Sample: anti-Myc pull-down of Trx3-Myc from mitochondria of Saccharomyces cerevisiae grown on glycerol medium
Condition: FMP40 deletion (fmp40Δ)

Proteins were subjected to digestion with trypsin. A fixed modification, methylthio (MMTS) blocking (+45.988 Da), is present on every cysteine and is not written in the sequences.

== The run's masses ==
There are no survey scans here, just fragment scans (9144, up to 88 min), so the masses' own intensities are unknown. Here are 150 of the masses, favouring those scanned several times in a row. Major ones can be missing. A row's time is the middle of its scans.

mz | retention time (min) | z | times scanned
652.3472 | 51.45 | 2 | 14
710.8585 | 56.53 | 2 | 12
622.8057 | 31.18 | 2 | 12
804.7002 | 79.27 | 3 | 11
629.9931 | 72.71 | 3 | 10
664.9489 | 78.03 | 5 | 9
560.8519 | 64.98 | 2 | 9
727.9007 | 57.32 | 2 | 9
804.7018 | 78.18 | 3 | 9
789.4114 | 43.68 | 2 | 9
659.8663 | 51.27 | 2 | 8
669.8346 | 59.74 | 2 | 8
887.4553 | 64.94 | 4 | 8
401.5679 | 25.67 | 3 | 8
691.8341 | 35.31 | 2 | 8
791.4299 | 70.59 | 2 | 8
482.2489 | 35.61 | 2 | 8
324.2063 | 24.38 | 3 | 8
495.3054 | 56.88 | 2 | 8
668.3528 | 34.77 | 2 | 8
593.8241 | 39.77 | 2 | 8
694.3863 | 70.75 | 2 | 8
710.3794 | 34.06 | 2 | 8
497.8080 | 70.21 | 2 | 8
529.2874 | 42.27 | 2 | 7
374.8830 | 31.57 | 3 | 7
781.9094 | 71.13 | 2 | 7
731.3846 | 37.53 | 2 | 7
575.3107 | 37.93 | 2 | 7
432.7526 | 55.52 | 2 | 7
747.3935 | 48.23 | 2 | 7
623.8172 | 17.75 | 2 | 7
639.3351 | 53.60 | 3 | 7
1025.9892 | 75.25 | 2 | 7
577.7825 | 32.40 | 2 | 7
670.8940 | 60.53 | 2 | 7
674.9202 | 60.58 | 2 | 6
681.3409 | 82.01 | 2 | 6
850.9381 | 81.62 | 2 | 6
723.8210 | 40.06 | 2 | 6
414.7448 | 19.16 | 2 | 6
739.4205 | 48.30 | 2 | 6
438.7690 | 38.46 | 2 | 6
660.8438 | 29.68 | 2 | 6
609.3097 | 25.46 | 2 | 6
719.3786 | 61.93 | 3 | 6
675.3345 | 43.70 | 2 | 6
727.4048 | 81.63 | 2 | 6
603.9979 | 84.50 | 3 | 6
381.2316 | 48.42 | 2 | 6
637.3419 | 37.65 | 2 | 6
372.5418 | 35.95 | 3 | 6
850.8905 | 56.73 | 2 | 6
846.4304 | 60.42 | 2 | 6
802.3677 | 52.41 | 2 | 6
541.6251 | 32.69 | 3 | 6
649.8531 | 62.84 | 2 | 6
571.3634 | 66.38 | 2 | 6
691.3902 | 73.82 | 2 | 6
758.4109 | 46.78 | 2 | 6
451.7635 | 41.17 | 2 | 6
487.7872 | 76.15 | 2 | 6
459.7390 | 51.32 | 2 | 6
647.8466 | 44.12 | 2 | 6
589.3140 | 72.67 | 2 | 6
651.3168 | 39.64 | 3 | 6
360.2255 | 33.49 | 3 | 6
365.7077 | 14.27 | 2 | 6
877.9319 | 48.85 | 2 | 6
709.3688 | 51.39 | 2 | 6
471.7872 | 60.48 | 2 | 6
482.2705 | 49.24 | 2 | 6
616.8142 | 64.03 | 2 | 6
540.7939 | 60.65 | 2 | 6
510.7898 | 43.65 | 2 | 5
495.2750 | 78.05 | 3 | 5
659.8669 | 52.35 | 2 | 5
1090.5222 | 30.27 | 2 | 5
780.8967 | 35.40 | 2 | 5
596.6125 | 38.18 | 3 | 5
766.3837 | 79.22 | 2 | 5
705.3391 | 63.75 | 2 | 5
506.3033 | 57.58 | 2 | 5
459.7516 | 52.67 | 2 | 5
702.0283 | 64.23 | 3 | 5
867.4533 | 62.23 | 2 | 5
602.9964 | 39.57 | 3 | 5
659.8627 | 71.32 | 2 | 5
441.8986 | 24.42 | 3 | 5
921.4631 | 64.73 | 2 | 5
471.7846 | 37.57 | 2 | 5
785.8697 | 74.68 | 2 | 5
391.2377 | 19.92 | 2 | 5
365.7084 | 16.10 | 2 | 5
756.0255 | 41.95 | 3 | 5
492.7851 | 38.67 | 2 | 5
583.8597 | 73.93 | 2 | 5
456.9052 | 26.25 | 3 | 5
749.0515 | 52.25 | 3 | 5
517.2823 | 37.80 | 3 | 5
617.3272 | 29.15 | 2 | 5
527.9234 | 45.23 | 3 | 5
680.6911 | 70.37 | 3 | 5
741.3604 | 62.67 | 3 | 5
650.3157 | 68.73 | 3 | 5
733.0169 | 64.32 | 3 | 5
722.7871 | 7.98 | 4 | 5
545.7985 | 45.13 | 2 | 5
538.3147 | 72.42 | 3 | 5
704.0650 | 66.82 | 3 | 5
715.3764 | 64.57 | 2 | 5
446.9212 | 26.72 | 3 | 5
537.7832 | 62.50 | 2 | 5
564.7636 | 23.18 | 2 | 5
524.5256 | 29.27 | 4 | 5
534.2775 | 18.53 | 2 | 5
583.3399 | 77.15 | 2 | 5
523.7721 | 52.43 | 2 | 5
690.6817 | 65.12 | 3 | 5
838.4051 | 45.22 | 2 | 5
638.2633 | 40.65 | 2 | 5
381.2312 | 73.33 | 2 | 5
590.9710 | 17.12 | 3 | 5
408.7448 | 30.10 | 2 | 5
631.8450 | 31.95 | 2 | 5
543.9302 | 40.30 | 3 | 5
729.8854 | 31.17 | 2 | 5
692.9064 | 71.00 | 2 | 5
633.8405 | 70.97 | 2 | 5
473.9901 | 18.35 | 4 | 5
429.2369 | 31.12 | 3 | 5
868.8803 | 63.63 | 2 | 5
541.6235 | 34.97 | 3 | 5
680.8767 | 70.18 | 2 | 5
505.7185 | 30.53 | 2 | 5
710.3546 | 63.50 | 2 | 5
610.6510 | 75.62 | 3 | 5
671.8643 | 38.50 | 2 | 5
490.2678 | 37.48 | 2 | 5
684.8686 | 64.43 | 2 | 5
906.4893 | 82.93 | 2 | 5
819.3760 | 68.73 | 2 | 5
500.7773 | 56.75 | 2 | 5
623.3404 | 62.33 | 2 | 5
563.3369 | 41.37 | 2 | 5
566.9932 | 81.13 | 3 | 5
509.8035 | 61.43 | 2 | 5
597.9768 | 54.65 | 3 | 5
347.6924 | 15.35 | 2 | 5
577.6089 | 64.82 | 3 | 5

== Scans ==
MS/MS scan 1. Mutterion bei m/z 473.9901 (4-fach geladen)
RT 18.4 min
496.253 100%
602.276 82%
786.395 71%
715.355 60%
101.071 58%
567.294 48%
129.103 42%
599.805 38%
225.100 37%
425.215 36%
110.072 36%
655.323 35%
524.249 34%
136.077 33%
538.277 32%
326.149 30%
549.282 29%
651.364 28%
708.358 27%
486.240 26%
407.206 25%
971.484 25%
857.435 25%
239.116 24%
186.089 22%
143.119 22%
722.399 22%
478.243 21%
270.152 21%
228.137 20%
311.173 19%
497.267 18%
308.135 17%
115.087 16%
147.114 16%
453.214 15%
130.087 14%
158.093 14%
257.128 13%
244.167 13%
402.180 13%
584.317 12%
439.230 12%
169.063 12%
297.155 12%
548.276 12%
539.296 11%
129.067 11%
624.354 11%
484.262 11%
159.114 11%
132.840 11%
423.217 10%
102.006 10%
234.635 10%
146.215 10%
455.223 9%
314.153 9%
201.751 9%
Matched peaks:
* 101.071 = immonium Q
* 110.072 = immonium H
* 129.103 = y(1)-H2O
* 130.087 = y(1)-NH3
* 147.114 = y(1)
* 158.093 = internal QG-CO
* 186.089 = internal QG
* 225.100 = b(2)
* 228.137 = internal IN
* 239.116 = internal HT
* 257.128 = internal AQG
* 308.135 = b(3)-H2O
* 326.149 = b(3)
* 407.206 = b(4)-H2O
* 425.215 = b(4)
* 478.243 = b(5)-H2O
* 486.240 = y(9)(2+)
* 496.253 = b(5)
* 538.277 = y(5)-CH4SO
* 539.296 = a(6)
* 549.282 = b(6)-H2O
* 567.294 = b(6)
* 599.805 = y(12)(2+)
* 602.276 = y(5)
* 651.364 = y(6)-CH4SO
* 655.323 = y(13)-NH3(2+)
* 715.355 = y(6)
* 722.399 = y(7)-CH4SO
* 786.395 = y(7)
* 857.435 = y(8)
* 971.484 = y(9)
Candidate peptides: {"SHTVAAQGGINAALGNM[Oxidation]HK": "99%"}
From: Succinate dehydrogenase [ubiquinone] flavoprotein subunit, mitochondrial (SDH1, Q00711)

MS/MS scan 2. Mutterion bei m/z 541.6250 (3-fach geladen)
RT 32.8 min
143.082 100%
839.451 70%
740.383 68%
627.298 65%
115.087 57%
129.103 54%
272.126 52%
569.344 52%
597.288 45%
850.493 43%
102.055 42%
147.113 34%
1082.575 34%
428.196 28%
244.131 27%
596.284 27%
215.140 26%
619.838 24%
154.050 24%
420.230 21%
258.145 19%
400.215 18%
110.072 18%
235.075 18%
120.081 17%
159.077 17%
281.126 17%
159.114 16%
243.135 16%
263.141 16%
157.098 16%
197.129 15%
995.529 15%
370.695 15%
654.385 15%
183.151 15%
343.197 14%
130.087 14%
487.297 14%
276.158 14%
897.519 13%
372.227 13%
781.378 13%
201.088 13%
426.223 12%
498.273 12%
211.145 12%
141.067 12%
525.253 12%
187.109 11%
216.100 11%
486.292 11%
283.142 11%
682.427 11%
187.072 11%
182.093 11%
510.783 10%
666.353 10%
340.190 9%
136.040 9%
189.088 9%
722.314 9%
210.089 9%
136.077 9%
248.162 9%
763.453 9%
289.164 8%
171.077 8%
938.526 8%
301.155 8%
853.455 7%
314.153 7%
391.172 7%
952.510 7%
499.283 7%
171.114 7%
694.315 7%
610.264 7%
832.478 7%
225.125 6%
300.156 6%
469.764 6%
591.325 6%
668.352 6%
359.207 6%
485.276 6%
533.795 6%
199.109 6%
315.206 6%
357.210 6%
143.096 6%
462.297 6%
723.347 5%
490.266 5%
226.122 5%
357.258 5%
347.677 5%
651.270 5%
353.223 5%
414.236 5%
Matched peaks:
* 102.055 = immonium E
* 110.072 = immonium H
* 115.087 = a(2)
* 143.082 = b(2)
* 244.131 = a(3)
* 272.126 = b(3)
* 289.164 = y(3)
* 300.156 = internal EIG
* 301.155 = internal GVSG
* 314.153 = y(6)(2+)
* 343.197 = internal VSGV
* 370.695 = y(7)(2+)
* 414.236 = internal VLSN
* 420.230 = y(8)(2+)
* 426.223 = y(4)
* 469.764 = y(9)(2+)
* 498.273 = y(10)(2+)
* 591.325 = y(12)(2+)
* 619.838 = y(13)(2+)
* 627.298 = y(6)
* 740.383 = y(7)
* 839.451 = y(8)
* 938.526 = y(9)
* 1082.575 = y(11)
Candidate peptides: {"AAEIGVSGVVLSNHGGR": "99%"}
From: L-lactate dehydrogenase (cytochrome) (CYB2, P00175)

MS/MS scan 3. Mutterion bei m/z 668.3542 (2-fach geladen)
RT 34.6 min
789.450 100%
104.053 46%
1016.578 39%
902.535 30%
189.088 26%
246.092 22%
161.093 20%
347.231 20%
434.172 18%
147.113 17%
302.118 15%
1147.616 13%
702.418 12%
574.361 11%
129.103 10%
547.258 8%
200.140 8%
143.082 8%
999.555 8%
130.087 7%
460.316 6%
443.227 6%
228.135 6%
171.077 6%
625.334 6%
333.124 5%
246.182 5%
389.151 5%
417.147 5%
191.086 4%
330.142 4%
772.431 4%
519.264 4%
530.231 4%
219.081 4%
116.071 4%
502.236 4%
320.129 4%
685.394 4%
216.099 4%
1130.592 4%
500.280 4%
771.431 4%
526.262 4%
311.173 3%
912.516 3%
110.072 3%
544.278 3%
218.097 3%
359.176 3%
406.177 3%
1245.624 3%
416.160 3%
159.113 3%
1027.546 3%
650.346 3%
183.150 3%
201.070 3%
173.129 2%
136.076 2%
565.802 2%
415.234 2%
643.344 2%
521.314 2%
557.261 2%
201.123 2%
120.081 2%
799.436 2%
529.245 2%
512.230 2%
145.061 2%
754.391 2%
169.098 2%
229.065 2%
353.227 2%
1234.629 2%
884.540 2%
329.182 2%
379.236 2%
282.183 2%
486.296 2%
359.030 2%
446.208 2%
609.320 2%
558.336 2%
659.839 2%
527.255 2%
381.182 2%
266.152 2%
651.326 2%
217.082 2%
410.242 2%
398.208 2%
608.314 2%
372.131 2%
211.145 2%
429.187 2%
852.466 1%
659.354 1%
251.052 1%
Matched peaks:
* 104.053 = immonium M
* 129.103 = y(1)-H2O
* 130.087 = y(1)-NH3
* 147.113 = y(1)
* 161.093 = a(2)
* 171.077 = b(2)-H2O
* 173.129 = internal IS-CO
* 189.088 = b(2)
* 191.086 = internal SM-CO
* 200.140 = internal NI-CO
* 201.070 = internal SM-H2O
* 201.123 = internal IS
* 216.099 = internal SQ
* 218.097 = internal MN-CO
* 219.081 = internal SM
* 228.135 = internal NI
* 246.092 = internal MN
* 246.182 = y(2)
* 302.118 = b(3)-H2O
* 311.173 = internal ISQ-H2O
* 320.129 = b(3)
* 329.182 = internal ISQ
* 330.142 = internal SQN
* 333.124 = internal SMN
* 347.231 = y(3)
* 359.176 = internal MNI
* 406.177 = a(4)
* 416.160 = b(4)-H2O
* 417.147 = b(4)-NH3
* 434.172 = b(4)
* 443.227 = internal NISQ
* 446.208 = internal SMNI
* 460.316 = y(4)
* 500.280 = y(9)-NH3(2+)
* 519.264 = a(5)
* 529.245 = b(5)-H2O
* 530.231 = b(5)-NH3
* 547.258 = b(5)
* 565.802 = y(10)-NH3(2+)
* 574.361 = y(5)
* 609.320 = y(11)-NH3(2+)
* 659.354 = prec-H2O(2+)
* 659.839 = prec-NH3(2+)
* 685.394 = y(6)-NH3
* 702.418 = y(6)
* 772.431 = y(7)-NH3
* 789.450 = y(7)
* 902.535 = y(8)
* 999.555 = y(9)-NH3
* 1016.578 = y(9)
* 1130.592 = y(10)-NH3
* 1147.616 = y(10)
Candidate peptides: {"TSMNISQNITVK": "90%"}
From: Large ribosomal subunit protein uL6m (MRPL6, P32904)

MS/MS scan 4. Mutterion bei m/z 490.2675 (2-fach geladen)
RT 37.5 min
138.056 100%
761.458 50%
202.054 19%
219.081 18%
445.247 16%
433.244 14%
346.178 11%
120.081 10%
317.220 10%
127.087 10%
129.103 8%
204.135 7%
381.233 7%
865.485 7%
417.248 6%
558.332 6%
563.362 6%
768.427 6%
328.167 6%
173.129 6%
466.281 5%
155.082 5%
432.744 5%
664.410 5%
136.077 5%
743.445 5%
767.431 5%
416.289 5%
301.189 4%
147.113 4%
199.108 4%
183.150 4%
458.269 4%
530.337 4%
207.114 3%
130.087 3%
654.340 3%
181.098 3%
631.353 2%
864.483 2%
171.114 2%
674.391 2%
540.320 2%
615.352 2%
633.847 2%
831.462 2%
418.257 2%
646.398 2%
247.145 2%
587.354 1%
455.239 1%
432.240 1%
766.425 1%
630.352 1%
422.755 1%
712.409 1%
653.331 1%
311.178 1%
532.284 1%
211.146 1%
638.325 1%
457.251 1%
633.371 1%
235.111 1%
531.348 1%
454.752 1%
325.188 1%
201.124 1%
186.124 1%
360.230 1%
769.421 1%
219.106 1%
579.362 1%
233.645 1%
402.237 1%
Matched peaks:
* 120.081 = immonium F
* 129.103 = y(1)-H2O
* 130.087 = y(1)-NH3
* 147.113 = y(1)
* 155.082 = b(2)-CH4SO
* 186.124 = y(2)-H2O
* 204.135 = y(2)
* 219.081 = b(2)
* 317.220 = y(3)
* 328.167 = internal PTF-H2O
* 346.178 = internal PTF
* 360.230 = internal FVL
* 381.233 = y(7)(2+)
* 416.289 = y(4)
* 417.248 = internal FVLG
* 422.755 = y(8)-CH4SO(2+)
* 445.247 = internal PTFV
* 454.752 = y(8)(2+)
* 458.269 = prec-CH4SO(2+)
* 558.332 = internal PTFVL
* 563.362 = y(5)
* 615.352 = internal PTFVLG
* 646.398 = y(6)-H2O
* 664.410 = y(6)
* 712.409 = b(7)-CH4SO
* 743.445 = y(7)-H2O
* 761.458 = y(7)
Candidate peptides: {"AM[Oxidation]PTFVLGK": "99%"}
From: Thioredoxin-3, mitochondrial (TRX3, P25372)

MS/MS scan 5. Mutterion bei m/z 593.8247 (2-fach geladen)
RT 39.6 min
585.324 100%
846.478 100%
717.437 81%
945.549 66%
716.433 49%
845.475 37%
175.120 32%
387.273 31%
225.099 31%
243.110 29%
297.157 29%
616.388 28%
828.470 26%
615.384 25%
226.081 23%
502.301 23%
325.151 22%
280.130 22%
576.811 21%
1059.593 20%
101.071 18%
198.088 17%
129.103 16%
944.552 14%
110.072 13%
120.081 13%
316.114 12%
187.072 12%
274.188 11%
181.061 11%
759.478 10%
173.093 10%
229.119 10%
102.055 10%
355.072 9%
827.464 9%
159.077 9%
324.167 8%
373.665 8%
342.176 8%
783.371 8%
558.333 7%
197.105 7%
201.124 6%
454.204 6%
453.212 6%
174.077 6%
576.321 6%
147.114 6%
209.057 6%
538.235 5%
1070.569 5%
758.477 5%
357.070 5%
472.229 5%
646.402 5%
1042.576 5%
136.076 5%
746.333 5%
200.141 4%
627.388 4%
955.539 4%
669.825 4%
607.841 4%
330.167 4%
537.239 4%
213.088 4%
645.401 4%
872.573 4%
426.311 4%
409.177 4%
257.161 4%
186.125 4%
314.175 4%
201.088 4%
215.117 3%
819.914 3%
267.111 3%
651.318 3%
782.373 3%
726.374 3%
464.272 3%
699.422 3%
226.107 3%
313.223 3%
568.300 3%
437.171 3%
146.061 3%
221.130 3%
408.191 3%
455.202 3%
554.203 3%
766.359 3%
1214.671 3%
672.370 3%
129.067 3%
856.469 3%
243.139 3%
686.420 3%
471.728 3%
Matched peaks:
* 101.071 = a(1)
* 102.055 = immonium E
* 175.120 = y(1)
* 215.117 = a(2)
* 225.099 = b(2)-H2O
* 226.081 = b(2)-NH3
* 243.110 = b(2)
* 257.161 = y(2)-NH3
* 274.188 = y(2)
* 324.167 = b(3)-H2O
* 325.151 = b(3)-NH3
* 330.167 = internal VET
* 342.176 = b(3)
* 387.273 = y(3)
* 453.212 = b(4)-H2O
* 502.301 = y(4)
* 615.384 = y(5)
* 716.433 = y(6)
* 782.373 = b(7)-H2O
* 827.464 = y(7)-H2O
* 845.475 = y(7)
* 944.552 = y(8)
Candidate peptides: {"QNVETLDIVR": "99%"}
From: Aconitate hydratase, mitochondrial (ACO1, P19414)

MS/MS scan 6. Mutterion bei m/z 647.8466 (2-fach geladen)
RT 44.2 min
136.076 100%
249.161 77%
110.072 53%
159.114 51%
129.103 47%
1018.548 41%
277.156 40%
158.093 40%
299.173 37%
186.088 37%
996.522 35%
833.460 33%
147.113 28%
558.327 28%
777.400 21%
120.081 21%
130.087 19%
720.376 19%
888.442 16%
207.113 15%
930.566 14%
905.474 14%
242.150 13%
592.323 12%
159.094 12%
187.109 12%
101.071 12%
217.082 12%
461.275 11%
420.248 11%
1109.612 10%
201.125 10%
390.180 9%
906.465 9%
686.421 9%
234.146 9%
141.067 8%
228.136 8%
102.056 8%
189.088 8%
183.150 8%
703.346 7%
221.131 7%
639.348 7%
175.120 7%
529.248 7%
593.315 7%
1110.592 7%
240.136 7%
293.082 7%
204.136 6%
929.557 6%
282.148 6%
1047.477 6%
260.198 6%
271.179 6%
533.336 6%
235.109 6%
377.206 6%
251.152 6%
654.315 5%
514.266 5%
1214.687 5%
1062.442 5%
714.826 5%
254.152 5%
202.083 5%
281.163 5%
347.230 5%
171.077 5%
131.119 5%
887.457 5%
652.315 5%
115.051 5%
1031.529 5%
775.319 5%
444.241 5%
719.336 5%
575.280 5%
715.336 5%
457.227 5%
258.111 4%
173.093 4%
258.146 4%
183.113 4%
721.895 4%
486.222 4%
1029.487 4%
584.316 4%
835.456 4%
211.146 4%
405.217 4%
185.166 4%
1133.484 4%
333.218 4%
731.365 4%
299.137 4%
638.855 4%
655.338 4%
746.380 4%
Matched peaks:
* 101.071 = immonium Q
* 102.056 = immonium E
* 129.103 = y(1)-H2O
* 130.087 = y(1)-NH3
* 136.076 = immonium Y
* 147.113 = y(1)
* 234.146 = y(2)
* 249.161 = a(2)
* 277.156 = b(2)
* 333.218 = y(3)
* 420.248 = y(4)
* 486.222 = internal LQED
* 533.336 = y(5)
* 638.855 = prec-H2O(2+)
* 777.400 = y(7)
* 887.457 = y(8)-H2O
* 888.442 = y(8)-NH3
* 905.474 = y(8)
* 1018.548 = y(9)
Candidate peptides: {"YILQEDLSVSK": "99%"}
From: 3-hydroxy-3-methylglutaryl-coenzyme A reductase 1 (HMG1, P12683)

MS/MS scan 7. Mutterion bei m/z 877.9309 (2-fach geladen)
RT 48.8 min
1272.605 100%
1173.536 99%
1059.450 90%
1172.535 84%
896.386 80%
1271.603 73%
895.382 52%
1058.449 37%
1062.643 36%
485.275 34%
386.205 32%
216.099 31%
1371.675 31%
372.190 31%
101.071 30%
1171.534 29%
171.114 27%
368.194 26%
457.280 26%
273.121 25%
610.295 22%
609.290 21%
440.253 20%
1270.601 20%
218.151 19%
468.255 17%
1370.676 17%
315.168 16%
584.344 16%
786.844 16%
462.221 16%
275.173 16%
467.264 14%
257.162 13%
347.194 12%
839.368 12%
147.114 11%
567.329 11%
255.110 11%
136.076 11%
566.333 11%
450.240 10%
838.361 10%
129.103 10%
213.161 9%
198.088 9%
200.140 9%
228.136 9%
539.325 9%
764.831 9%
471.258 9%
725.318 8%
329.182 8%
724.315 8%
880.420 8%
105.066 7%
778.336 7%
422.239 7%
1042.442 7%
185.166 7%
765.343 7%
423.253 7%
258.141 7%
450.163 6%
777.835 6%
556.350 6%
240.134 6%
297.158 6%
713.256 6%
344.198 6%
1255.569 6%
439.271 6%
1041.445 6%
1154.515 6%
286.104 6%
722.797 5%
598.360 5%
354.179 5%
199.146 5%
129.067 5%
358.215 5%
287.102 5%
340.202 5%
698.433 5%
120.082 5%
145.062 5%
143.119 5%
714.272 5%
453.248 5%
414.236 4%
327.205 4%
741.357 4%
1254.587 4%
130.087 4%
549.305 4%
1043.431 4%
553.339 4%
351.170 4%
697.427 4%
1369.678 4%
Matched peaks:
* 101.071 = immonium Q
* 120.082 = immonium F
* 129.103 = y(1)-H2O
* 130.087 = y(1)-NH3
* 136.076 = immonium Y
* 143.119 = a(2)
* 147.114 = y(1)
* 171.114 = b(2)
* 200.140 = y(2)-H2O
* 218.151 = y(2)
* 240.134 = b(3)-H2O
* 255.110 = internal GSQ-H2O
* 273.121 = internal GSQ
* 287.102 = internal GND
* 297.158 = internal SQV-H2O
* 315.168 = internal SQV
* 327.205 = internal QVV
* 329.182 = y(3)-H2O
* 347.194 = y(3)
* 368.194 = b(4)-H2O
* 372.190 = internal GSQV
* 386.205 = b(4)
* 414.236 = internal SQVV
* 450.163 = internal YGND
* 457.280 = a(5)
* 462.221 = y(4)
* 467.264 = b(5)-H2O
* 485.275 = b(5)
* 556.350 = a(6)
* 566.333 = b(6)-H2O
* 584.344 = b(6)
* 609.290 = y(5)
* 697.427 = b(7)
* 724.315 = y(6)
* 838.361 = y(7)
* 895.382 = y(8)
* 1058.449 = y(9)
* 1154.515 = y(10)-NH3
* 1171.534 = y(10)
* 1270.601 = y(11)
* 1369.678 = y(12)
Candidate peptides: {"LGSQVVLYGNDFDEAK": "99%"}
From: Threonine dehydratase, mitochondrial (ILV1, P00927)

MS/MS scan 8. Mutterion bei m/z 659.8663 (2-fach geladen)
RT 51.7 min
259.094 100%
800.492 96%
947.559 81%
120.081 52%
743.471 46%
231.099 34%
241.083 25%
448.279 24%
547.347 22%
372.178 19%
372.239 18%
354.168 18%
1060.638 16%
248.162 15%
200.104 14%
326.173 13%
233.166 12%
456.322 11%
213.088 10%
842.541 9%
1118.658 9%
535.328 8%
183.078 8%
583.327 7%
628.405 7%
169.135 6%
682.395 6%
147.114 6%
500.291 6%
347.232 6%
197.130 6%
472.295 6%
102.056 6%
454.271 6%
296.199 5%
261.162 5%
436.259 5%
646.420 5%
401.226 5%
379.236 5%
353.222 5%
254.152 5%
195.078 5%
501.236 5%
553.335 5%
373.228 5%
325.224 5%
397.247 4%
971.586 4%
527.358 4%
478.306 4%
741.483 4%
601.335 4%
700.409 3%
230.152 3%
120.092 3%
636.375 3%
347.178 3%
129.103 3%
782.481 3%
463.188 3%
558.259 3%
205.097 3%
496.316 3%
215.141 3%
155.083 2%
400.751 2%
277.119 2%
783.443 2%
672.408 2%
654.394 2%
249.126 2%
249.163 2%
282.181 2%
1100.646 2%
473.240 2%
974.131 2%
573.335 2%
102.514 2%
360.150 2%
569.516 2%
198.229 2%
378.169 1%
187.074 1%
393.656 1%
Matched peaks:
* 102.056 = a(1)
* 120.081 = immonium F
* 129.103 = y(1)-H2O
* 147.114 = y(1)
* 155.083 = internal GP
* 169.135 = internal PV-CO
* 197.130 = internal PV
* 205.097 = internal FG
* 230.152 = y(2)-H2O
* 231.099 = a(2)
* 233.166 = internal IF-CO
* 241.083 = b(2)-H2O
* 248.162 = y(2)
* 254.152 = internal GPV
* 259.094 = b(2)
* 261.162 = internal IF
* 296.199 = internal PVV
* 347.232 = y(3)
* 353.222 = internal GPVV
* 354.168 = b(3)-H2O
* 372.178 = b(3)
* 372.239 = y(7)(2+)
* 397.247 = internal PVVT
* 400.751 = y(8)(2+)
* 448.279 = y(4)
* 496.316 = internal PVVTV
* 501.236 = b(4)-H2O
* 547.347 = y(5)
* 558.259 = b(5)-H2O
* 628.405 = y(6)-H2O
* 646.420 = y(6)
* 743.471 = y(7)
* 782.481 = y(8)-H2O
* 800.492 = y(8)
* 947.559 = y(9)
* 1060.638 = y(10)
Candidate peptides: {"EEIFGPVVTVTK": "99%"}
From: Potassium-activated aldehyde dehydrogenase, mitochondrial (ALD4, P46367)

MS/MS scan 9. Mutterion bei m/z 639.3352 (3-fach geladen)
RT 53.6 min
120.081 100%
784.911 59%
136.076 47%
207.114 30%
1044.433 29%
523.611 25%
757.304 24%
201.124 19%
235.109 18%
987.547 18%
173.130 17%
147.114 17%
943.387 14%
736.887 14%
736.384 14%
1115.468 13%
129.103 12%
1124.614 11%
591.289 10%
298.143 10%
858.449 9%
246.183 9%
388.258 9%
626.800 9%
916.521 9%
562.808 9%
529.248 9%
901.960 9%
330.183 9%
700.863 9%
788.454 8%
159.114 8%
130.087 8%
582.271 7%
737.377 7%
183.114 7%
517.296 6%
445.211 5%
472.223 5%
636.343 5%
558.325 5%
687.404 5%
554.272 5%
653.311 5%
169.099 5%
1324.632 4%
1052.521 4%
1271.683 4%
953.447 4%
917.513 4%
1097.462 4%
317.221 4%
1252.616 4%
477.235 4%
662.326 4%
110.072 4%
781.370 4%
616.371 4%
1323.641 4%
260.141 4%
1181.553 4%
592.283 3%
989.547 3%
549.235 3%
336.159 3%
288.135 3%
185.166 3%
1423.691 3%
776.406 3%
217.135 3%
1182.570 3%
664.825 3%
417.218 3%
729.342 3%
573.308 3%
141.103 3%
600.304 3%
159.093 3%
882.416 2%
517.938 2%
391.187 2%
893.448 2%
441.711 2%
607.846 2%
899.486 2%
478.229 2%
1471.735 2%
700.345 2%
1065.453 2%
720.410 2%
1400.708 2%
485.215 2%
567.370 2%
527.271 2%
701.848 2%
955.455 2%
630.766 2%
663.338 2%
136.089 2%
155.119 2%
Matched peaks:
* 110.072 = immonium H
* 120.081 = immonium F
* 129.103 = y(1)-H2O
* 130.087 = y(1)-NH3
* 141.103 = internal PA-CO
* 147.114 = y(1)
* 159.114 = y(3)(2+)
* 169.099 = internal PA
* 173.130 = a(2)
* 183.114 = b(2)-H2O
* 201.124 = b(2)
* 207.114 = internal SF-CO
* 235.109 = internal SF
* 246.183 = y(2)
* 298.143 = internal PAE
* 317.221 = y(3)
* 330.183 = b(3)-H2O
* 388.258 = y(4)
* 445.211 = internal FPAE
* 485.215 = internal AEFH
* 517.296 = y(5)
* 523.611 = y(15)(3+)
* 562.808 = y(11)(2+)
* 582.271 = internal PAEFH
* 616.371 = y(6)
* 636.343 = y(12)(2+)
* 653.311 = internal PAEFHA
* 687.404 = y(7)
* 700.345 = b(13)(2+)
* 700.863 = y(13)(2+)
* 736.384 = y(14)(2+)
* 736.887 = y(14)(2+) isotope
* 776.406 = y(15)-NH3(2+)
* 784.911 = y(15)(2+)
* 788.454 = y(8)
* 858.449 = y(16)(2+)
* 893.448 = y(17)-NH3(2+)
* 899.486 = y(9)-NH3
* 901.960 = y(17)(2+)
* 916.521 = y(9)
* 987.547 = y(10)
* 1124.614 = y(11)
* 1271.683 = y(12)
* 1400.708 = y(13)
Candidate peptides: {"ISFPAEFHAQTAVEAAVK": "99%"}
From: Probable 2-methylcitrate dehydratase (PDH1, Q12428)

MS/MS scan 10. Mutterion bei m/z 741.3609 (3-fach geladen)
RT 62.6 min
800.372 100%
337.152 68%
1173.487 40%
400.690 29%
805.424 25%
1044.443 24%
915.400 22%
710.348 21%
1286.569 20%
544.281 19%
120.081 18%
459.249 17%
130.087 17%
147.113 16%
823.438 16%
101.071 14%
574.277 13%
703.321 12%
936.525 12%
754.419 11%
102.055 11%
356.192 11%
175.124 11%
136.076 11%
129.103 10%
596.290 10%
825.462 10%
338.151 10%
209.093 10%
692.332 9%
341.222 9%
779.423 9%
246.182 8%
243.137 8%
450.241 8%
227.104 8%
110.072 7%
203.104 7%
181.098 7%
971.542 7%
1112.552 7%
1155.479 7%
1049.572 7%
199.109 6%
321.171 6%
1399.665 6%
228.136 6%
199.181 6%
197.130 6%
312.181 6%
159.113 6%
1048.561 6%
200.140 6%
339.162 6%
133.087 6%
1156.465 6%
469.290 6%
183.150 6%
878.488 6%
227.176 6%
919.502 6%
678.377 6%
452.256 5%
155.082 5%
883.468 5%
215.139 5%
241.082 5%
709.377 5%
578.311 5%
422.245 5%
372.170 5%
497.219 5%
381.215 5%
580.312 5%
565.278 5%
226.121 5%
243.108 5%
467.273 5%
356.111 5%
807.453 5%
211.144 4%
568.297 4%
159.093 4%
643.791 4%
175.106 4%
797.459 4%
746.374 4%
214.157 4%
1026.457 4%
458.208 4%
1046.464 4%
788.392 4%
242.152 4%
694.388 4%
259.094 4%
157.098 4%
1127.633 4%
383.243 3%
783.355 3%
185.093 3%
Matched peaks:
* 101.071 = immonium Q
* 102.055 = a(1)
* 110.072 = immonium H
* 120.081 = immonium F
* 199.109 = a(2)
* 199.181 = internal LL-CO
* 200.140 = internal NL-CO
* 209.093 = b(2)-H2O
* 214.157 = internal QL-CO
* 215.139 = internal IE-CO
* 226.121 = internal PQ
* 227.104 = b(2)
* 227.176 = internal LL
* 228.136 = internal NL
* 241.082 = internal EE-H2O
* 242.152 = internal QL
* 243.137 = internal IE
* 259.094 = internal EE
* 312.181 = y(2)
* 337.152 = b(3)-H2O
* 341.222 = internal NLL
* 356.192 = internal LQN
* 400.690 = y(6)(2+)
* 450.241 = b(4)-H2O
* 458.208 = y(7)(2+)
* 459.249 = y(3)
* 574.277 = y(4)
* 643.791 = y(10)(2+)
* 692.332 = b(6)-H2O
* 694.388 = internal PQLQNL
* 703.321 = y(5)
* 710.348 = b(6)
* 783.355 = y(6)-NH3
* 800.372 = y(6)
* 805.424 = b(7)-H2O
* 823.438 = b(7)
* 915.400 = y(7)
* 919.502 = b(8)-NH3
* 936.525 = b(8)
* 1044.443 = y(8)
* 1155.479 = y(9)-H2O
* 1156.465 = y(9)-NH3
* 1173.487 = y(9)
* 1286.569 = y(10)
* 1399.665 = y(11)
Candidate peptides: {"EPQLQNLLIEEDPEDFHR": "99%"}
From: Small ribosomal subunit protein mS46 (RSM28, Q03430)

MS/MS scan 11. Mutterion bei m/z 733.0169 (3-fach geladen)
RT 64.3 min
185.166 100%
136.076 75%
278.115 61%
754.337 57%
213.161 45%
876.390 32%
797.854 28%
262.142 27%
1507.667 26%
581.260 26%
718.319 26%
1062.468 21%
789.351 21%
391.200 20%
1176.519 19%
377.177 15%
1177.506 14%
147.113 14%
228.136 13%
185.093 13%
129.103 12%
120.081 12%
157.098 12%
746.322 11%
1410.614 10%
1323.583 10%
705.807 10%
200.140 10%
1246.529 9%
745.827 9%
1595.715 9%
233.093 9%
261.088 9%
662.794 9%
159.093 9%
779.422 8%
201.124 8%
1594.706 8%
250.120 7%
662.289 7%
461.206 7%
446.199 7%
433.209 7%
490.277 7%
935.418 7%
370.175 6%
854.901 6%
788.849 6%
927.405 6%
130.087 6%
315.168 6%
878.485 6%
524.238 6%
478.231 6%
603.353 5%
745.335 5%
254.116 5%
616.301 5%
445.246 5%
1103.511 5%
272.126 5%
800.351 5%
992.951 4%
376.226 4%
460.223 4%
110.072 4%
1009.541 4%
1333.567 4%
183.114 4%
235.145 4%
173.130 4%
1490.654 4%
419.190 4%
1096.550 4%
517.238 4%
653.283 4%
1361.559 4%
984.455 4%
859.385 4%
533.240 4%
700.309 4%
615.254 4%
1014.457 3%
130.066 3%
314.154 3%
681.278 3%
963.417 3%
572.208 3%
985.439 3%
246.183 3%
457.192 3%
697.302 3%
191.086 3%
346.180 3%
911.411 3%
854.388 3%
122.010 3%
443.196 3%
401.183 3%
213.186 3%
Matched peaks:
* 110.072 = immonium H
* 120.081 = immonium F
* 129.103 = y(1)-H2O
* 130.087 = y(1)-NH3
* 136.076 = immonium Y
* 147.113 = y(1)
* 157.098 = internal SP-CO
* 159.093 = immonium W
* 173.130 = internal LS-CO
* 183.114 = internal LS-H2O
* 185.093 = internal SP
* 185.166 = a(2)
* 200.140 = internal NL-CO
* 201.124 = internal LS
* 213.161 = b(2)
* 228.136 = internal NL
* 250.120 = internal YN-CO
* 254.116 = internal SPS-H2O
* 262.142 = y(2)
* 272.126 = internal SPS
* 278.115 = internal YN
* 315.168 = internal NLS
* 376.226 = b(3)
* 391.200 = internal YNL
* 478.231 = internal YNLS
* 524.238 = y(4)
* 581.260 = y(5)
* 603.353 = b(5)
* 653.283 = y(11)-H2O(2+)
* 662.289 = y(11)(2+)
* 662.794 = y(11)(2+) isotope
* 697.302 = y(12)-NH3(2+)
* 700.309 = y(6)-H2O
* 705.807 = y(12)(2+)
* 718.319 = y(6)
* 745.335 = y(13)-H2O(2+)
* 745.827 = y(13)-NH3(2+)
* 746.322 = y(13)-NH3(2+) isotope
* 754.337 = y(13)(2+)
* 788.849 = y(14)-H2O(2+)
* 789.351 = y(7)
* 797.854 = y(14)(2+)
* 854.388 = y(15)(2+)
* 876.390 = y(8)
* 911.411 = y(16)(2+)
* 992.951 = y(17)(2+)
* 1062.468 = y(9)
* 1176.519 = y(10)
* 1323.583 = y(11)
* 1410.614 = y(12)
* 1490.654 = y(13)-NH3
* 1507.667 = y(13)
* 1594.706 = y(14)
* 1595.715 = y(14) isotope
Candidate peptides: {"LVYNLSPSFNWSAHGFDDK": "99%"}
From: Mitochondrial 2-methylisocitrate lyase ICL2 (ICL2, Q12031)

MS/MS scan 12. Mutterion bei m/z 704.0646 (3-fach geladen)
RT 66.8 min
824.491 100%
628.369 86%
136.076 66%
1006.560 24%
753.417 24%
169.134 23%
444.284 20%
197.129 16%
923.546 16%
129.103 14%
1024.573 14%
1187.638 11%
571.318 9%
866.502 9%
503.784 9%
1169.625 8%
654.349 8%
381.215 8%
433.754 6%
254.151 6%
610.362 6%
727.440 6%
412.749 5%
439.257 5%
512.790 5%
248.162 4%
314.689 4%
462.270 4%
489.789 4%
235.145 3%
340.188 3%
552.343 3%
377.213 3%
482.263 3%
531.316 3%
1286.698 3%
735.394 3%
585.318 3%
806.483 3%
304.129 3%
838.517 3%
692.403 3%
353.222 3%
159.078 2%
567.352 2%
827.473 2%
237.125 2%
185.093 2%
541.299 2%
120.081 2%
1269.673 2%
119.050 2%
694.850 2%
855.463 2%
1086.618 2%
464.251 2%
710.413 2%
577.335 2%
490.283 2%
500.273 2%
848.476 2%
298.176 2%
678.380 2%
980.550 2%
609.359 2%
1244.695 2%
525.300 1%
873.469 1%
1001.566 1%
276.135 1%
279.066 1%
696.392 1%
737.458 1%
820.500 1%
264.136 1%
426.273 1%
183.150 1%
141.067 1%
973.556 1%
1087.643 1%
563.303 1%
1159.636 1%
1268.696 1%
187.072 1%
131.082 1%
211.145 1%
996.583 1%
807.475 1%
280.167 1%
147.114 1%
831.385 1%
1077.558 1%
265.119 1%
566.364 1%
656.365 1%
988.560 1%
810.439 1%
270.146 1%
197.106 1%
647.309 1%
Matched peaks:
* 129.103 = y(1)-H2O
* 136.076 = immonium Y
* 147.114 = y(1)
* 159.078 = a(2)
* 169.134 = internal VP-CO
* 183.150 = internal PI-CO
* 185.093 = internal PS
* 187.072 = b(2)
* 197.129 = internal VP
* 211.145 = internal PI
* 237.125 = internal TY-CO
* 248.162 = y(2)
* 254.151 = b(5)-H2O(2+)
* 265.119 = internal TY
* 280.167 = internal PVT-H2O
* 298.176 = internal PVT
* 314.689 = y(6)(2+)
* 340.188 = internal PIE
* 377.213 = b(7)(2+)
* 381.215 = internal PVPS
* 412.749 = y(8)(2+)
* 426.273 = y(4)-H2O
* 433.754 = b(8)(2+)
* 439.257 = internal PIEV
* 444.284 = y(4)
* 462.270 = b(9)(2+)
* 482.263 = internal PSPVT
* 503.784 = b(10)-H2O(2+)
* 512.790 = b(10)(2+)
* 531.316 = y(5)
* 552.343 = internal PIEVL
* 577.335 = internal PVPSPV
* 585.318 = b(11)-H2O(2+)
* 610.362 = y(6)-H2O
* 628.369 = y(6)
* 654.349 = b(6)
* 710.413 = y(7)-NH3
* 727.440 = y(7)
* 753.417 = b(7)
* 806.483 = y(8)-H2O
* 824.491 = y(8)
* 866.502 = b(8)
* 996.583 = a(10)
* 1006.560 = b(10)-H2O
* 1024.573 = b(10)
* 1086.618 = y(10)
* 1159.636 = a(11)
* 1169.625 = b(11)-H2O
* 1187.638 = b(11)
* 1244.695 = y(12)
* 1268.696 = b(12)-H2O
* 1269.673 = b(12)-NH3
* 1286.698 = b(12)
Candidate peptides: {"DAKPIEVLGTYVPVPSPVTK": "99%"}
From: Small ribosomal subunit protein bS16m (MRPS16, Q02608)

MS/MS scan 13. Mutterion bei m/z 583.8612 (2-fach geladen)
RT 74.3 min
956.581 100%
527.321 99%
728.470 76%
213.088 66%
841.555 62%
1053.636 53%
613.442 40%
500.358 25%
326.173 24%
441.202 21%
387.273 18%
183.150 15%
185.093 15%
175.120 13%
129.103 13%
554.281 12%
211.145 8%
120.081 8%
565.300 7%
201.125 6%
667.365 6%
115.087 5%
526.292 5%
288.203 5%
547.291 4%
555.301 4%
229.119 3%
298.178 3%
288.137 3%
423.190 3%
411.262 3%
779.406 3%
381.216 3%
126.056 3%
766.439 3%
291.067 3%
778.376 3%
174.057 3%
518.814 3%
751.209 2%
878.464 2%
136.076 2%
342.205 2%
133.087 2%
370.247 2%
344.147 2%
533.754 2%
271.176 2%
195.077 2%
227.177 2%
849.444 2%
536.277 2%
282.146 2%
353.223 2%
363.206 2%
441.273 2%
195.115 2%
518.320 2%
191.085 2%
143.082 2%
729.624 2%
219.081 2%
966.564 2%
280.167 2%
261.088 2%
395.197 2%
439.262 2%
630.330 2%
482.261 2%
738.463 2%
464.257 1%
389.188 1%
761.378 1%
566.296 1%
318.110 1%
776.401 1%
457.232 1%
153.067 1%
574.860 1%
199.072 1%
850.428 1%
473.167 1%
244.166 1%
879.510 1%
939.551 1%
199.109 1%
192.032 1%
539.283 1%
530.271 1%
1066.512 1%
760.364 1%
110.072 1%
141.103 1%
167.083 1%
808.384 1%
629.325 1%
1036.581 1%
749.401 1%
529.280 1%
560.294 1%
Matched peaks:
* 175.120 = y(1)
* 183.150 = a(2)
* 185.093 = internal PD-CO
* 201.125 = internal DI-CO
* 211.145 = b(2)
* 213.088 = internal PD
* 227.177 = internal LI
* 229.119 = internal DI
* 271.176 = y(2)-NH3
* 288.203 = y(2)
* 298.178 = a(3)
* 326.173 = b(3)
* 342.205 = internal IDL
* 344.147 = internal DID
* 370.247 = y(3)-NH3
* 387.273 = y(3)
* 411.262 = a(4)
* 439.262 = b(4)
* 441.202 = internal PDID
* 441.273 = internal DLIV
* 457.232 = internal DIDL
* 500.358 = y(4)
* 518.320 = y(9)-H2O(2+)
* 526.292 = a(5)
* 527.321 = y(9)(2+)
* 536.277 = b(5)-H2O
* 554.281 = b(5)
* 574.860 = prec-H2O(2+)
* 613.442 = y(5)
* 667.365 = b(6)
* 728.470 = y(6)
* 841.555 = y(7)
* 939.551 = y(8)-NH3
* 956.581 = y(8)
* 1053.636 = y(9)
Candidate peptides: {"IPDIDLIVIR": "99%"}
From: Isocitrate dehydrogenase [NAD] subunit 1, mitochondrial (IDH1, P28834)

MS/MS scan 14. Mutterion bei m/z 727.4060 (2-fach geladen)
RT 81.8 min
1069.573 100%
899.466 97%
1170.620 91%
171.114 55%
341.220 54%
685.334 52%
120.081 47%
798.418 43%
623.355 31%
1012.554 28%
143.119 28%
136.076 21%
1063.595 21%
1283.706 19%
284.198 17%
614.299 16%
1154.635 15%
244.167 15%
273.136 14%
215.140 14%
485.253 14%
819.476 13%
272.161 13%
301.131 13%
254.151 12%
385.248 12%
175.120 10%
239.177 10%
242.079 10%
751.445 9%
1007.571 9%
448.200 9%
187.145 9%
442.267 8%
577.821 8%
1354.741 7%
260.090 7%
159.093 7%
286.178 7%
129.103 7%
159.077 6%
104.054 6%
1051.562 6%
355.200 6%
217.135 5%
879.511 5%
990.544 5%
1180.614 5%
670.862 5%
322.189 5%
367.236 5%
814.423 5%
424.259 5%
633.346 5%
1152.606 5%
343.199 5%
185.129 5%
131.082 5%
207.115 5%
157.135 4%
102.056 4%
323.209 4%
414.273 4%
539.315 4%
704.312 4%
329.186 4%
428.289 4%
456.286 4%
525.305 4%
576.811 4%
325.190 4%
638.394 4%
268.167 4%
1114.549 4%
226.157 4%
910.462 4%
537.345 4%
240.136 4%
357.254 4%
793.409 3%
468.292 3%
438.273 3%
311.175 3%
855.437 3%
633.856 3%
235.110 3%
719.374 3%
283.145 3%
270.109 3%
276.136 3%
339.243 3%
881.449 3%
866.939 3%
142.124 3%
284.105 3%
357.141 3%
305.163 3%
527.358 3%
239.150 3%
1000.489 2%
Matched peaks:
* 102.056 = immonium E
* 120.081 = immonium F
* 131.082 = internal TG-CO
* 136.076 = immonium Y
* 143.119 = a(2)
* 157.135 = internal AL-CO
* 159.077 = internal TG
* 171.114 = b(2)
* 175.120 = y(1)
* 185.129 = internal AL
* 187.145 = internal LT-CO
* 215.140 = internal LT
* 254.151 = internal LTG-H2O
* 268.167 = internal ALT-H2O
* 272.161 = internal LTG
* 284.198 = b(3)
* 286.178 = internal ALT
* 305.163 = y(2)-NH3
* 322.189 = y(2)
* 343.199 = internal ALTG
* 357.254 = a(4)
* 367.236 = b(4)-H2O
* 385.248 = b(4)
* 414.273 = a(5)
* 424.259 = b(5)-H2O
* 442.267 = b(5)
* 485.253 = y(3)
* 537.345 = b(6)-H2O
* 576.811 = y(10)-H2O(2+)
* 614.299 = y(4)
* 633.346 = y(11)-H2O(2+)
* 638.394 = b(7)-H2O
* 685.334 = y(5)
* 798.418 = y(6)
* 881.449 = y(7)-H2O
* 899.466 = y(7)
* 1012.554 = y(8)
* 1051.562 = y(9)-H2O
* 1069.573 = y(9)
* 1152.606 = y(10)-H2O
* 1170.620 = y(10)
* 1283.706 = y(11)
* 1354.741 = y(12)
Candidate peptides: {"VALTGLTIAEYFR": "99%"}
From: ATP synthase subunit beta, mitochondrial (ATP2, P00830)

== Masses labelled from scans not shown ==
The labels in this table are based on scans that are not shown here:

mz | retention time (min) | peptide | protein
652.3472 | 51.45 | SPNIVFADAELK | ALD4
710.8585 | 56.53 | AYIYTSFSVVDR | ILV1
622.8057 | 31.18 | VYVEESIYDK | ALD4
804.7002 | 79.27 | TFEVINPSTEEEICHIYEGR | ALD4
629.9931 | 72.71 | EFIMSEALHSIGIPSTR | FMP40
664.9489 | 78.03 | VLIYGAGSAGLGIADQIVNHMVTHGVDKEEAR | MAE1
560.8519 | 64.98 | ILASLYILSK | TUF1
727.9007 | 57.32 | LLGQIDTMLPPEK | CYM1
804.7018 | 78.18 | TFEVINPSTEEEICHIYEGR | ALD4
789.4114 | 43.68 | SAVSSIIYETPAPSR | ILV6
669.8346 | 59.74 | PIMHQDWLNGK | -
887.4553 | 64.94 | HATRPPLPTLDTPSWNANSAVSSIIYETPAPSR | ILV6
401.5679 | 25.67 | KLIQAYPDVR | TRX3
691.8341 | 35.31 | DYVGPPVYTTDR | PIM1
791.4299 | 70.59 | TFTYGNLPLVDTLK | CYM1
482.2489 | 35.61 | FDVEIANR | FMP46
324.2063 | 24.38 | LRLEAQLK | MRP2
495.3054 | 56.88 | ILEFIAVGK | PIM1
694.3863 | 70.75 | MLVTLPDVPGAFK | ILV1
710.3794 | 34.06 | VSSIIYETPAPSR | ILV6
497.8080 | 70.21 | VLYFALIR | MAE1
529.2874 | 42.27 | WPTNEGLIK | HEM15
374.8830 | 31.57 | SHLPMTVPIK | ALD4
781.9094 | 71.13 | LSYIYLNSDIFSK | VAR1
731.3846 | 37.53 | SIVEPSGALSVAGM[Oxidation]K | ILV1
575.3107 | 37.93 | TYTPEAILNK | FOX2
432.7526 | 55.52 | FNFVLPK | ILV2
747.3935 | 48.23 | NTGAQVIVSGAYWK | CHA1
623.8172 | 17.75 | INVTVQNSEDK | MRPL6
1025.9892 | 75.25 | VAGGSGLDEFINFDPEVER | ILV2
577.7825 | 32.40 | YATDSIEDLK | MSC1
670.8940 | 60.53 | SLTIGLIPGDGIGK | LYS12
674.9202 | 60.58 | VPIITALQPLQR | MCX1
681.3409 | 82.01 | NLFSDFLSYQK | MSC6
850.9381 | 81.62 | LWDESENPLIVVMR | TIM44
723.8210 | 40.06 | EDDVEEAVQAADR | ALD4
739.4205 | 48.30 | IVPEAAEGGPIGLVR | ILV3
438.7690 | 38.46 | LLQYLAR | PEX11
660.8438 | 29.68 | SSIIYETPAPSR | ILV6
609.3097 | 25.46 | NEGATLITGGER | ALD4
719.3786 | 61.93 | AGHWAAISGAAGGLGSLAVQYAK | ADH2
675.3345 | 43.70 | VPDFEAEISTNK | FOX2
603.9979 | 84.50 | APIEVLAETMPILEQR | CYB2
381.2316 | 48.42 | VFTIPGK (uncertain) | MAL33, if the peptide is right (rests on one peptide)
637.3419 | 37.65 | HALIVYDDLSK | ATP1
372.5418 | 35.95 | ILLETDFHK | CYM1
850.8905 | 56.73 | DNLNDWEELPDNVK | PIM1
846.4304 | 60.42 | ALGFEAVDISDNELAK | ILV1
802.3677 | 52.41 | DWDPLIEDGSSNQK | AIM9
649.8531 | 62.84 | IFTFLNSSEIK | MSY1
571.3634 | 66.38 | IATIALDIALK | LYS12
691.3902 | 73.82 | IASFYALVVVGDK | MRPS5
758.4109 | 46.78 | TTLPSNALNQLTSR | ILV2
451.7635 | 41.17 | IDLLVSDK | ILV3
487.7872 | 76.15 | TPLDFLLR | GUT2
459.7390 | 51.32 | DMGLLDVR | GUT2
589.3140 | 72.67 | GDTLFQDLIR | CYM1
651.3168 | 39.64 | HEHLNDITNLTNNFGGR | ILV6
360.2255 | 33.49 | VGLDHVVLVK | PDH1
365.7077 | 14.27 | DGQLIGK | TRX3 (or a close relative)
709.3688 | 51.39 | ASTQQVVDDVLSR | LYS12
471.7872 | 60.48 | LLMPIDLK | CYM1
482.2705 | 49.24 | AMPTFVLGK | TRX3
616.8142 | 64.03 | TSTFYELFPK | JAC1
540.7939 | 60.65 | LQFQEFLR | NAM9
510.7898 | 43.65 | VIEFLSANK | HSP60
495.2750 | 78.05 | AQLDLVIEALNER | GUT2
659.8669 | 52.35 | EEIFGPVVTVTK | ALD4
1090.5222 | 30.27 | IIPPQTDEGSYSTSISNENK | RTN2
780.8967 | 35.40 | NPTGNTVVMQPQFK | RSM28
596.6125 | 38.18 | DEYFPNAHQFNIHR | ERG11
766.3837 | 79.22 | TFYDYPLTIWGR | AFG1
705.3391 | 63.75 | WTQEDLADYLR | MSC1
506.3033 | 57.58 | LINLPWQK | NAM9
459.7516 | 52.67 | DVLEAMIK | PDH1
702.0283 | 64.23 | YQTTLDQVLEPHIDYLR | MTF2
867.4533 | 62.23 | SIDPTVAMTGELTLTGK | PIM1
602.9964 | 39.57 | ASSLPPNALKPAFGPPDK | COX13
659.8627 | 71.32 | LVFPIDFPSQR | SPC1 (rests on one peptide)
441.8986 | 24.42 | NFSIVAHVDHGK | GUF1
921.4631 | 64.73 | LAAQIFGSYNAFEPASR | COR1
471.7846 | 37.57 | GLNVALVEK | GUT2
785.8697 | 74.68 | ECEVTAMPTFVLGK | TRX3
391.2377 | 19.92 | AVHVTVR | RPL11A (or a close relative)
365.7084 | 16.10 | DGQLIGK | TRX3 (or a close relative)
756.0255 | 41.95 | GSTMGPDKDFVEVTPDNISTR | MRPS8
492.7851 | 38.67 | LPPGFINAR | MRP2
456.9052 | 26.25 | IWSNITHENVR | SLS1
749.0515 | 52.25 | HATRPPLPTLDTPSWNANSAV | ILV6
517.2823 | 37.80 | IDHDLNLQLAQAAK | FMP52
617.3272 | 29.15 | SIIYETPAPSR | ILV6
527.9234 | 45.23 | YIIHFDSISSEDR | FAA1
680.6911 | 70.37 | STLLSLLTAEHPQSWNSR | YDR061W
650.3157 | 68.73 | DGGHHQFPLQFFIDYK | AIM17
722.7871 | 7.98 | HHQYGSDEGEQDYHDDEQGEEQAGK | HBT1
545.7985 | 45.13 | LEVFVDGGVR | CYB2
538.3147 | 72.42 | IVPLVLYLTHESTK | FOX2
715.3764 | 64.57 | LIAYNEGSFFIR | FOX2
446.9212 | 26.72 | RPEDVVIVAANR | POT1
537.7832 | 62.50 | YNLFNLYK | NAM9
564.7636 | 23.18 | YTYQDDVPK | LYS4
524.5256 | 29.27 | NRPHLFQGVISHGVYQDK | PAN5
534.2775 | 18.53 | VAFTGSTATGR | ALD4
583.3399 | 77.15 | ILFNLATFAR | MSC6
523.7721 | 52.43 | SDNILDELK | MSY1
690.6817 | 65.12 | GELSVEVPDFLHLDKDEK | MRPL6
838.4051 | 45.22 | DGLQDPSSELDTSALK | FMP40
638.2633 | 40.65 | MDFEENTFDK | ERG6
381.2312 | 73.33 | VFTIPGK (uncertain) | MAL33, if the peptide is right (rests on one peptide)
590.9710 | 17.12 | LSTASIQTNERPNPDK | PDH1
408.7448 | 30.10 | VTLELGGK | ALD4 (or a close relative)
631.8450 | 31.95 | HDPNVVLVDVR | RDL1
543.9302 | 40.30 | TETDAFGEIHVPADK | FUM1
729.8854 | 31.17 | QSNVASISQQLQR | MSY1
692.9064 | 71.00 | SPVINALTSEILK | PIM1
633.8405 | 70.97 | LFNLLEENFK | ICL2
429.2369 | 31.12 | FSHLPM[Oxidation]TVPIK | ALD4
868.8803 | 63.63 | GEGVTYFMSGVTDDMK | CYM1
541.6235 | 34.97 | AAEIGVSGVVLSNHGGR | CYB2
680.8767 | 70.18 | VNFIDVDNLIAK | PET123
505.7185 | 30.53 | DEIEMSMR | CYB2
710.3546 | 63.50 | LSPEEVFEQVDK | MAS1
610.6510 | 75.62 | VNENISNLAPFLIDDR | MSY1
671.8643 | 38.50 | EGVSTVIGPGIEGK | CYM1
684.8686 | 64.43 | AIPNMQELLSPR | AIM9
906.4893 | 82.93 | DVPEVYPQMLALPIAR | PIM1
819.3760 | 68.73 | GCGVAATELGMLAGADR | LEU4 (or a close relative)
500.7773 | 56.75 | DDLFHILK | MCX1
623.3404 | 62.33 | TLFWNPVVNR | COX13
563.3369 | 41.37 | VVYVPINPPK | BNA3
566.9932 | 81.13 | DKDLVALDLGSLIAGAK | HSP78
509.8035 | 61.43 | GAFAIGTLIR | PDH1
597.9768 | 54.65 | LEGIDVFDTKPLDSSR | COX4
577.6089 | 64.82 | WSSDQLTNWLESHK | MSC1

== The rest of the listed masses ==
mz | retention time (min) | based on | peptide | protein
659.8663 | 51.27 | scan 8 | EEIFGPVVTVTK | ALD4
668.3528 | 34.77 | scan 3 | TSMNISQNITVK | MRPL6
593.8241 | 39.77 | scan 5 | QNVETLDIVR | ACO1
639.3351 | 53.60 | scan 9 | ISFPAEFHAQTAVEAAVK | PDH1
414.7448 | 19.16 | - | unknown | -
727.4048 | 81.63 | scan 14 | VALTGLTIAEYFR | ATP2
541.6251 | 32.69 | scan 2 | AAEIGVSGVVLSNHGGR | CYB2
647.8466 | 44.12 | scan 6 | YILQEDLSVSK | HMG1
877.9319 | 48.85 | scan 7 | LGSQVVLYGNDFDEAK | ILV1
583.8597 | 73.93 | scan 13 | IPDIDLIVIR | IDH1
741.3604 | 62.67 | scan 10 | EPQLQNLLIEEDPEDFHR | RSM28
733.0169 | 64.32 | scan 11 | LVYNLSPSFNWSAHGFDDK | ICL2
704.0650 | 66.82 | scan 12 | DAKPIEVLGTYVPVPSPVTK | MRPS16
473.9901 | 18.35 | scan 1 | SHTVAAQGGINAALGNM[Oxidation]HK | SDH1
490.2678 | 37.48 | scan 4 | AM[Oxidation]PTFVLGK | TRX3
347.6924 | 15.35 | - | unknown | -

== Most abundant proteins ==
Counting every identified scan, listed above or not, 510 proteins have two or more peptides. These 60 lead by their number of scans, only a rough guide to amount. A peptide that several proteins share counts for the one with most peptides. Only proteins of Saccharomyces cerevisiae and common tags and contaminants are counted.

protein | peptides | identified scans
Potassium-activated aldehyde dehydrogenase, mitochondrial (ALD4, P46367) | 54 | 303
Acetolactate synthase small subunit, mitochondrial (ILV6, P25605) | 41 | 190
Threonine dehydratase, mitochondrial (ILV1, P00927) | 29 | 179
Dihydroxy-acid dehydratase, mitochondrial (ILV3, P39522) | 35 | 171
Thioredoxin-3, mitochondrial (TRX3, P25372) | 17 | 151
Heat shock protein 60, mitochondrial (HSP60, P19882) | 21 | 123
Acetolactate synthase catalytic subunit, mitochondrial (ILV2, P07342) | 32 | 119
Aconitate hydratase, mitochondrial (ACO1, P19414) | 22 | 111
ATP synthase subunit alpha, mitochondrial (ATP1, P07251) | 23 | 107
Lon protease homolog, mitochondrial (PIM1, P36775) | 34 | 102
Glycerol-3-phosphate dehydrogenase, mitochondrial (GUT2, P32191) | 26 | 100
Flavohemoprotein (YHB1, P39676) | 21 | 94
2-isopropylmalate synthase (LEU4, P06208) | 25 | 93
Presequence protease, mitochondrial (CYM1, P32898) | 34 | 85
Homoisocitrate dehydrogenase, mitochondrial (LYS12, P40495) | 17 | 81
Peroxisomal hydratase-dehydrogenase-epimerase (FOX2, Q02207) | 30 | 79
Import motor subunit, mitochondrial (SSC1, P0CS90) | 17 | 79
Protein adenylyltransferase SelO, mitochondrial (FMP40, Q08968) | 29 | 76
NAD-dependent malic enzyme, mitochondrial (MAE1, P36013) | 26 | 72
Altered inheritance of mitochondria protein 9, mitochondrial (AIM9, P40053) | 23 | 70
ATP synthase subunit beta, mitochondrial (ATP2, P00830) | 22 | 68
Elongation factor Tu, mitochondrial (TUF1, P02992) | 16 | 68
Heat shock protein 78, mitochondrial (HSP78, P33416) | 33 | 66
Long-chain-fatty-acid--CoA ligase 1 (FAA1, P30624) | 23 | 66
Succinate--CoA ligase [ADP-forming] subunit beta, mitochondrial (LSC2, P53312) | 16 | 62
Alcohol dehydrogenase 3, mitochondrial (ADH3, P07246) | 9 | 62
Meiotic sister chromatid recombination protein 1 (MSC1, Q03104) | 16 | 60
Sterol 24-C-methyltransferase ERG6 (ERG6, P25087) | 17 | 59
Probable 2-methylcitrate dehydratase (PDH1, Q12428) | 18 | 56
Pyruvate kinase 1 (CDC19, P00549) | 17 | 56
Elongation factor 1-alpha (TEF1, P02994) | 11 | 55
V-type proton ATPase subunit a, vacuolar isoform (VPH1, P32563) | 16 | 50
Tyrosine--tRNA ligase, mitochondrial (MSY1, P48527) | 16 | 50
Elongation factor G, mitochondrial (MEF1, P25039) | 14 | 50
Ketol-acid reductoisomerase, mitochondrial (ILV5, P06168) | 13 | 50
L-lactate dehydrogenase (cytochrome) (CYB2, P00175) | 13 | 49
Ferrochelatase, mitochondrial (HEM15, P16622) | 15 | 47
Large ribosomal subunit protein uL6m (MRPL6, P32904) | 9 | 47
Branched-chain-amino-acid aminotransferase, mitochondrial (BAT1, P38891) | 18 | 46
Small ribosomal subunit protein uS3m (VAR1, P02381) | 14 | 45
Valine--tRNA ligase, mitochondrial (VAS1, P07806) | 20 | 44
Endoplasmic reticulum chaperone BiP (KAR2, P16474) | 15 | 44
Isocitrate dehydrogenase [NAD] subunit 1, mitochondrial (IDH1, P28834) | 14 | 43
Meiotic sister-chromatid recombination protein 6, mitochondrial (MSC6, Q08818) | 17 | 42
Non-selective voltage-gated ion channel 1 (POR1, P04840) | 10 | 42
Plasma membrane ATPase 1 (PMA1, P05030) | 13 | 41
Fumarate hydratase, mitochondrial (FUM1, P08417) | 11 | 41
Intermembrane lipid transfer protein VPS13 (VPS13, Q07878) | 30 | 40
Vacuolar transporter chaperone 3 complex subunit 3 (VTC3, Q02725) | 18 | 38
Homocitrate dehydratase, mitochondrial (ACO2, P39533) | 15 | 38
Altered inheritance of mitochondria protein 41, mitochondrial (AIM41, Q12032) | 7 | 38
Aldehyde dehydrogenase 5, mitochondrial (ALD5, P40047) | 14 | 37
Vacuolar transporter chaperone complex subunit 4 (VTC4, P47075) | 13 | 37
Isocitrate dehydrogenase [NADP] (IDP3, P53982) | 17 | 36
Small ribosomal subunit protein uS4m (NAM9, P27929) | 15 | 36
Succinate--CoA ligase [ADP-forming] subunit alpha, mitochondrial (LSC1, P53598) | 10 | 35
Translation initiation factor IF-2, mitochondrial (IFM1, P25038) | 20 | 34
Mitochondrial 2-methylisocitrate lyase ICL2 (ICL2, Q12031) | 15 | 34
Probable oxidoreductase AIM17 (AIM17, P23180) | 13 | 34
Sphingolipid long chain base-responsive protein PIL1 (PIL1, P53252) | 11 | 33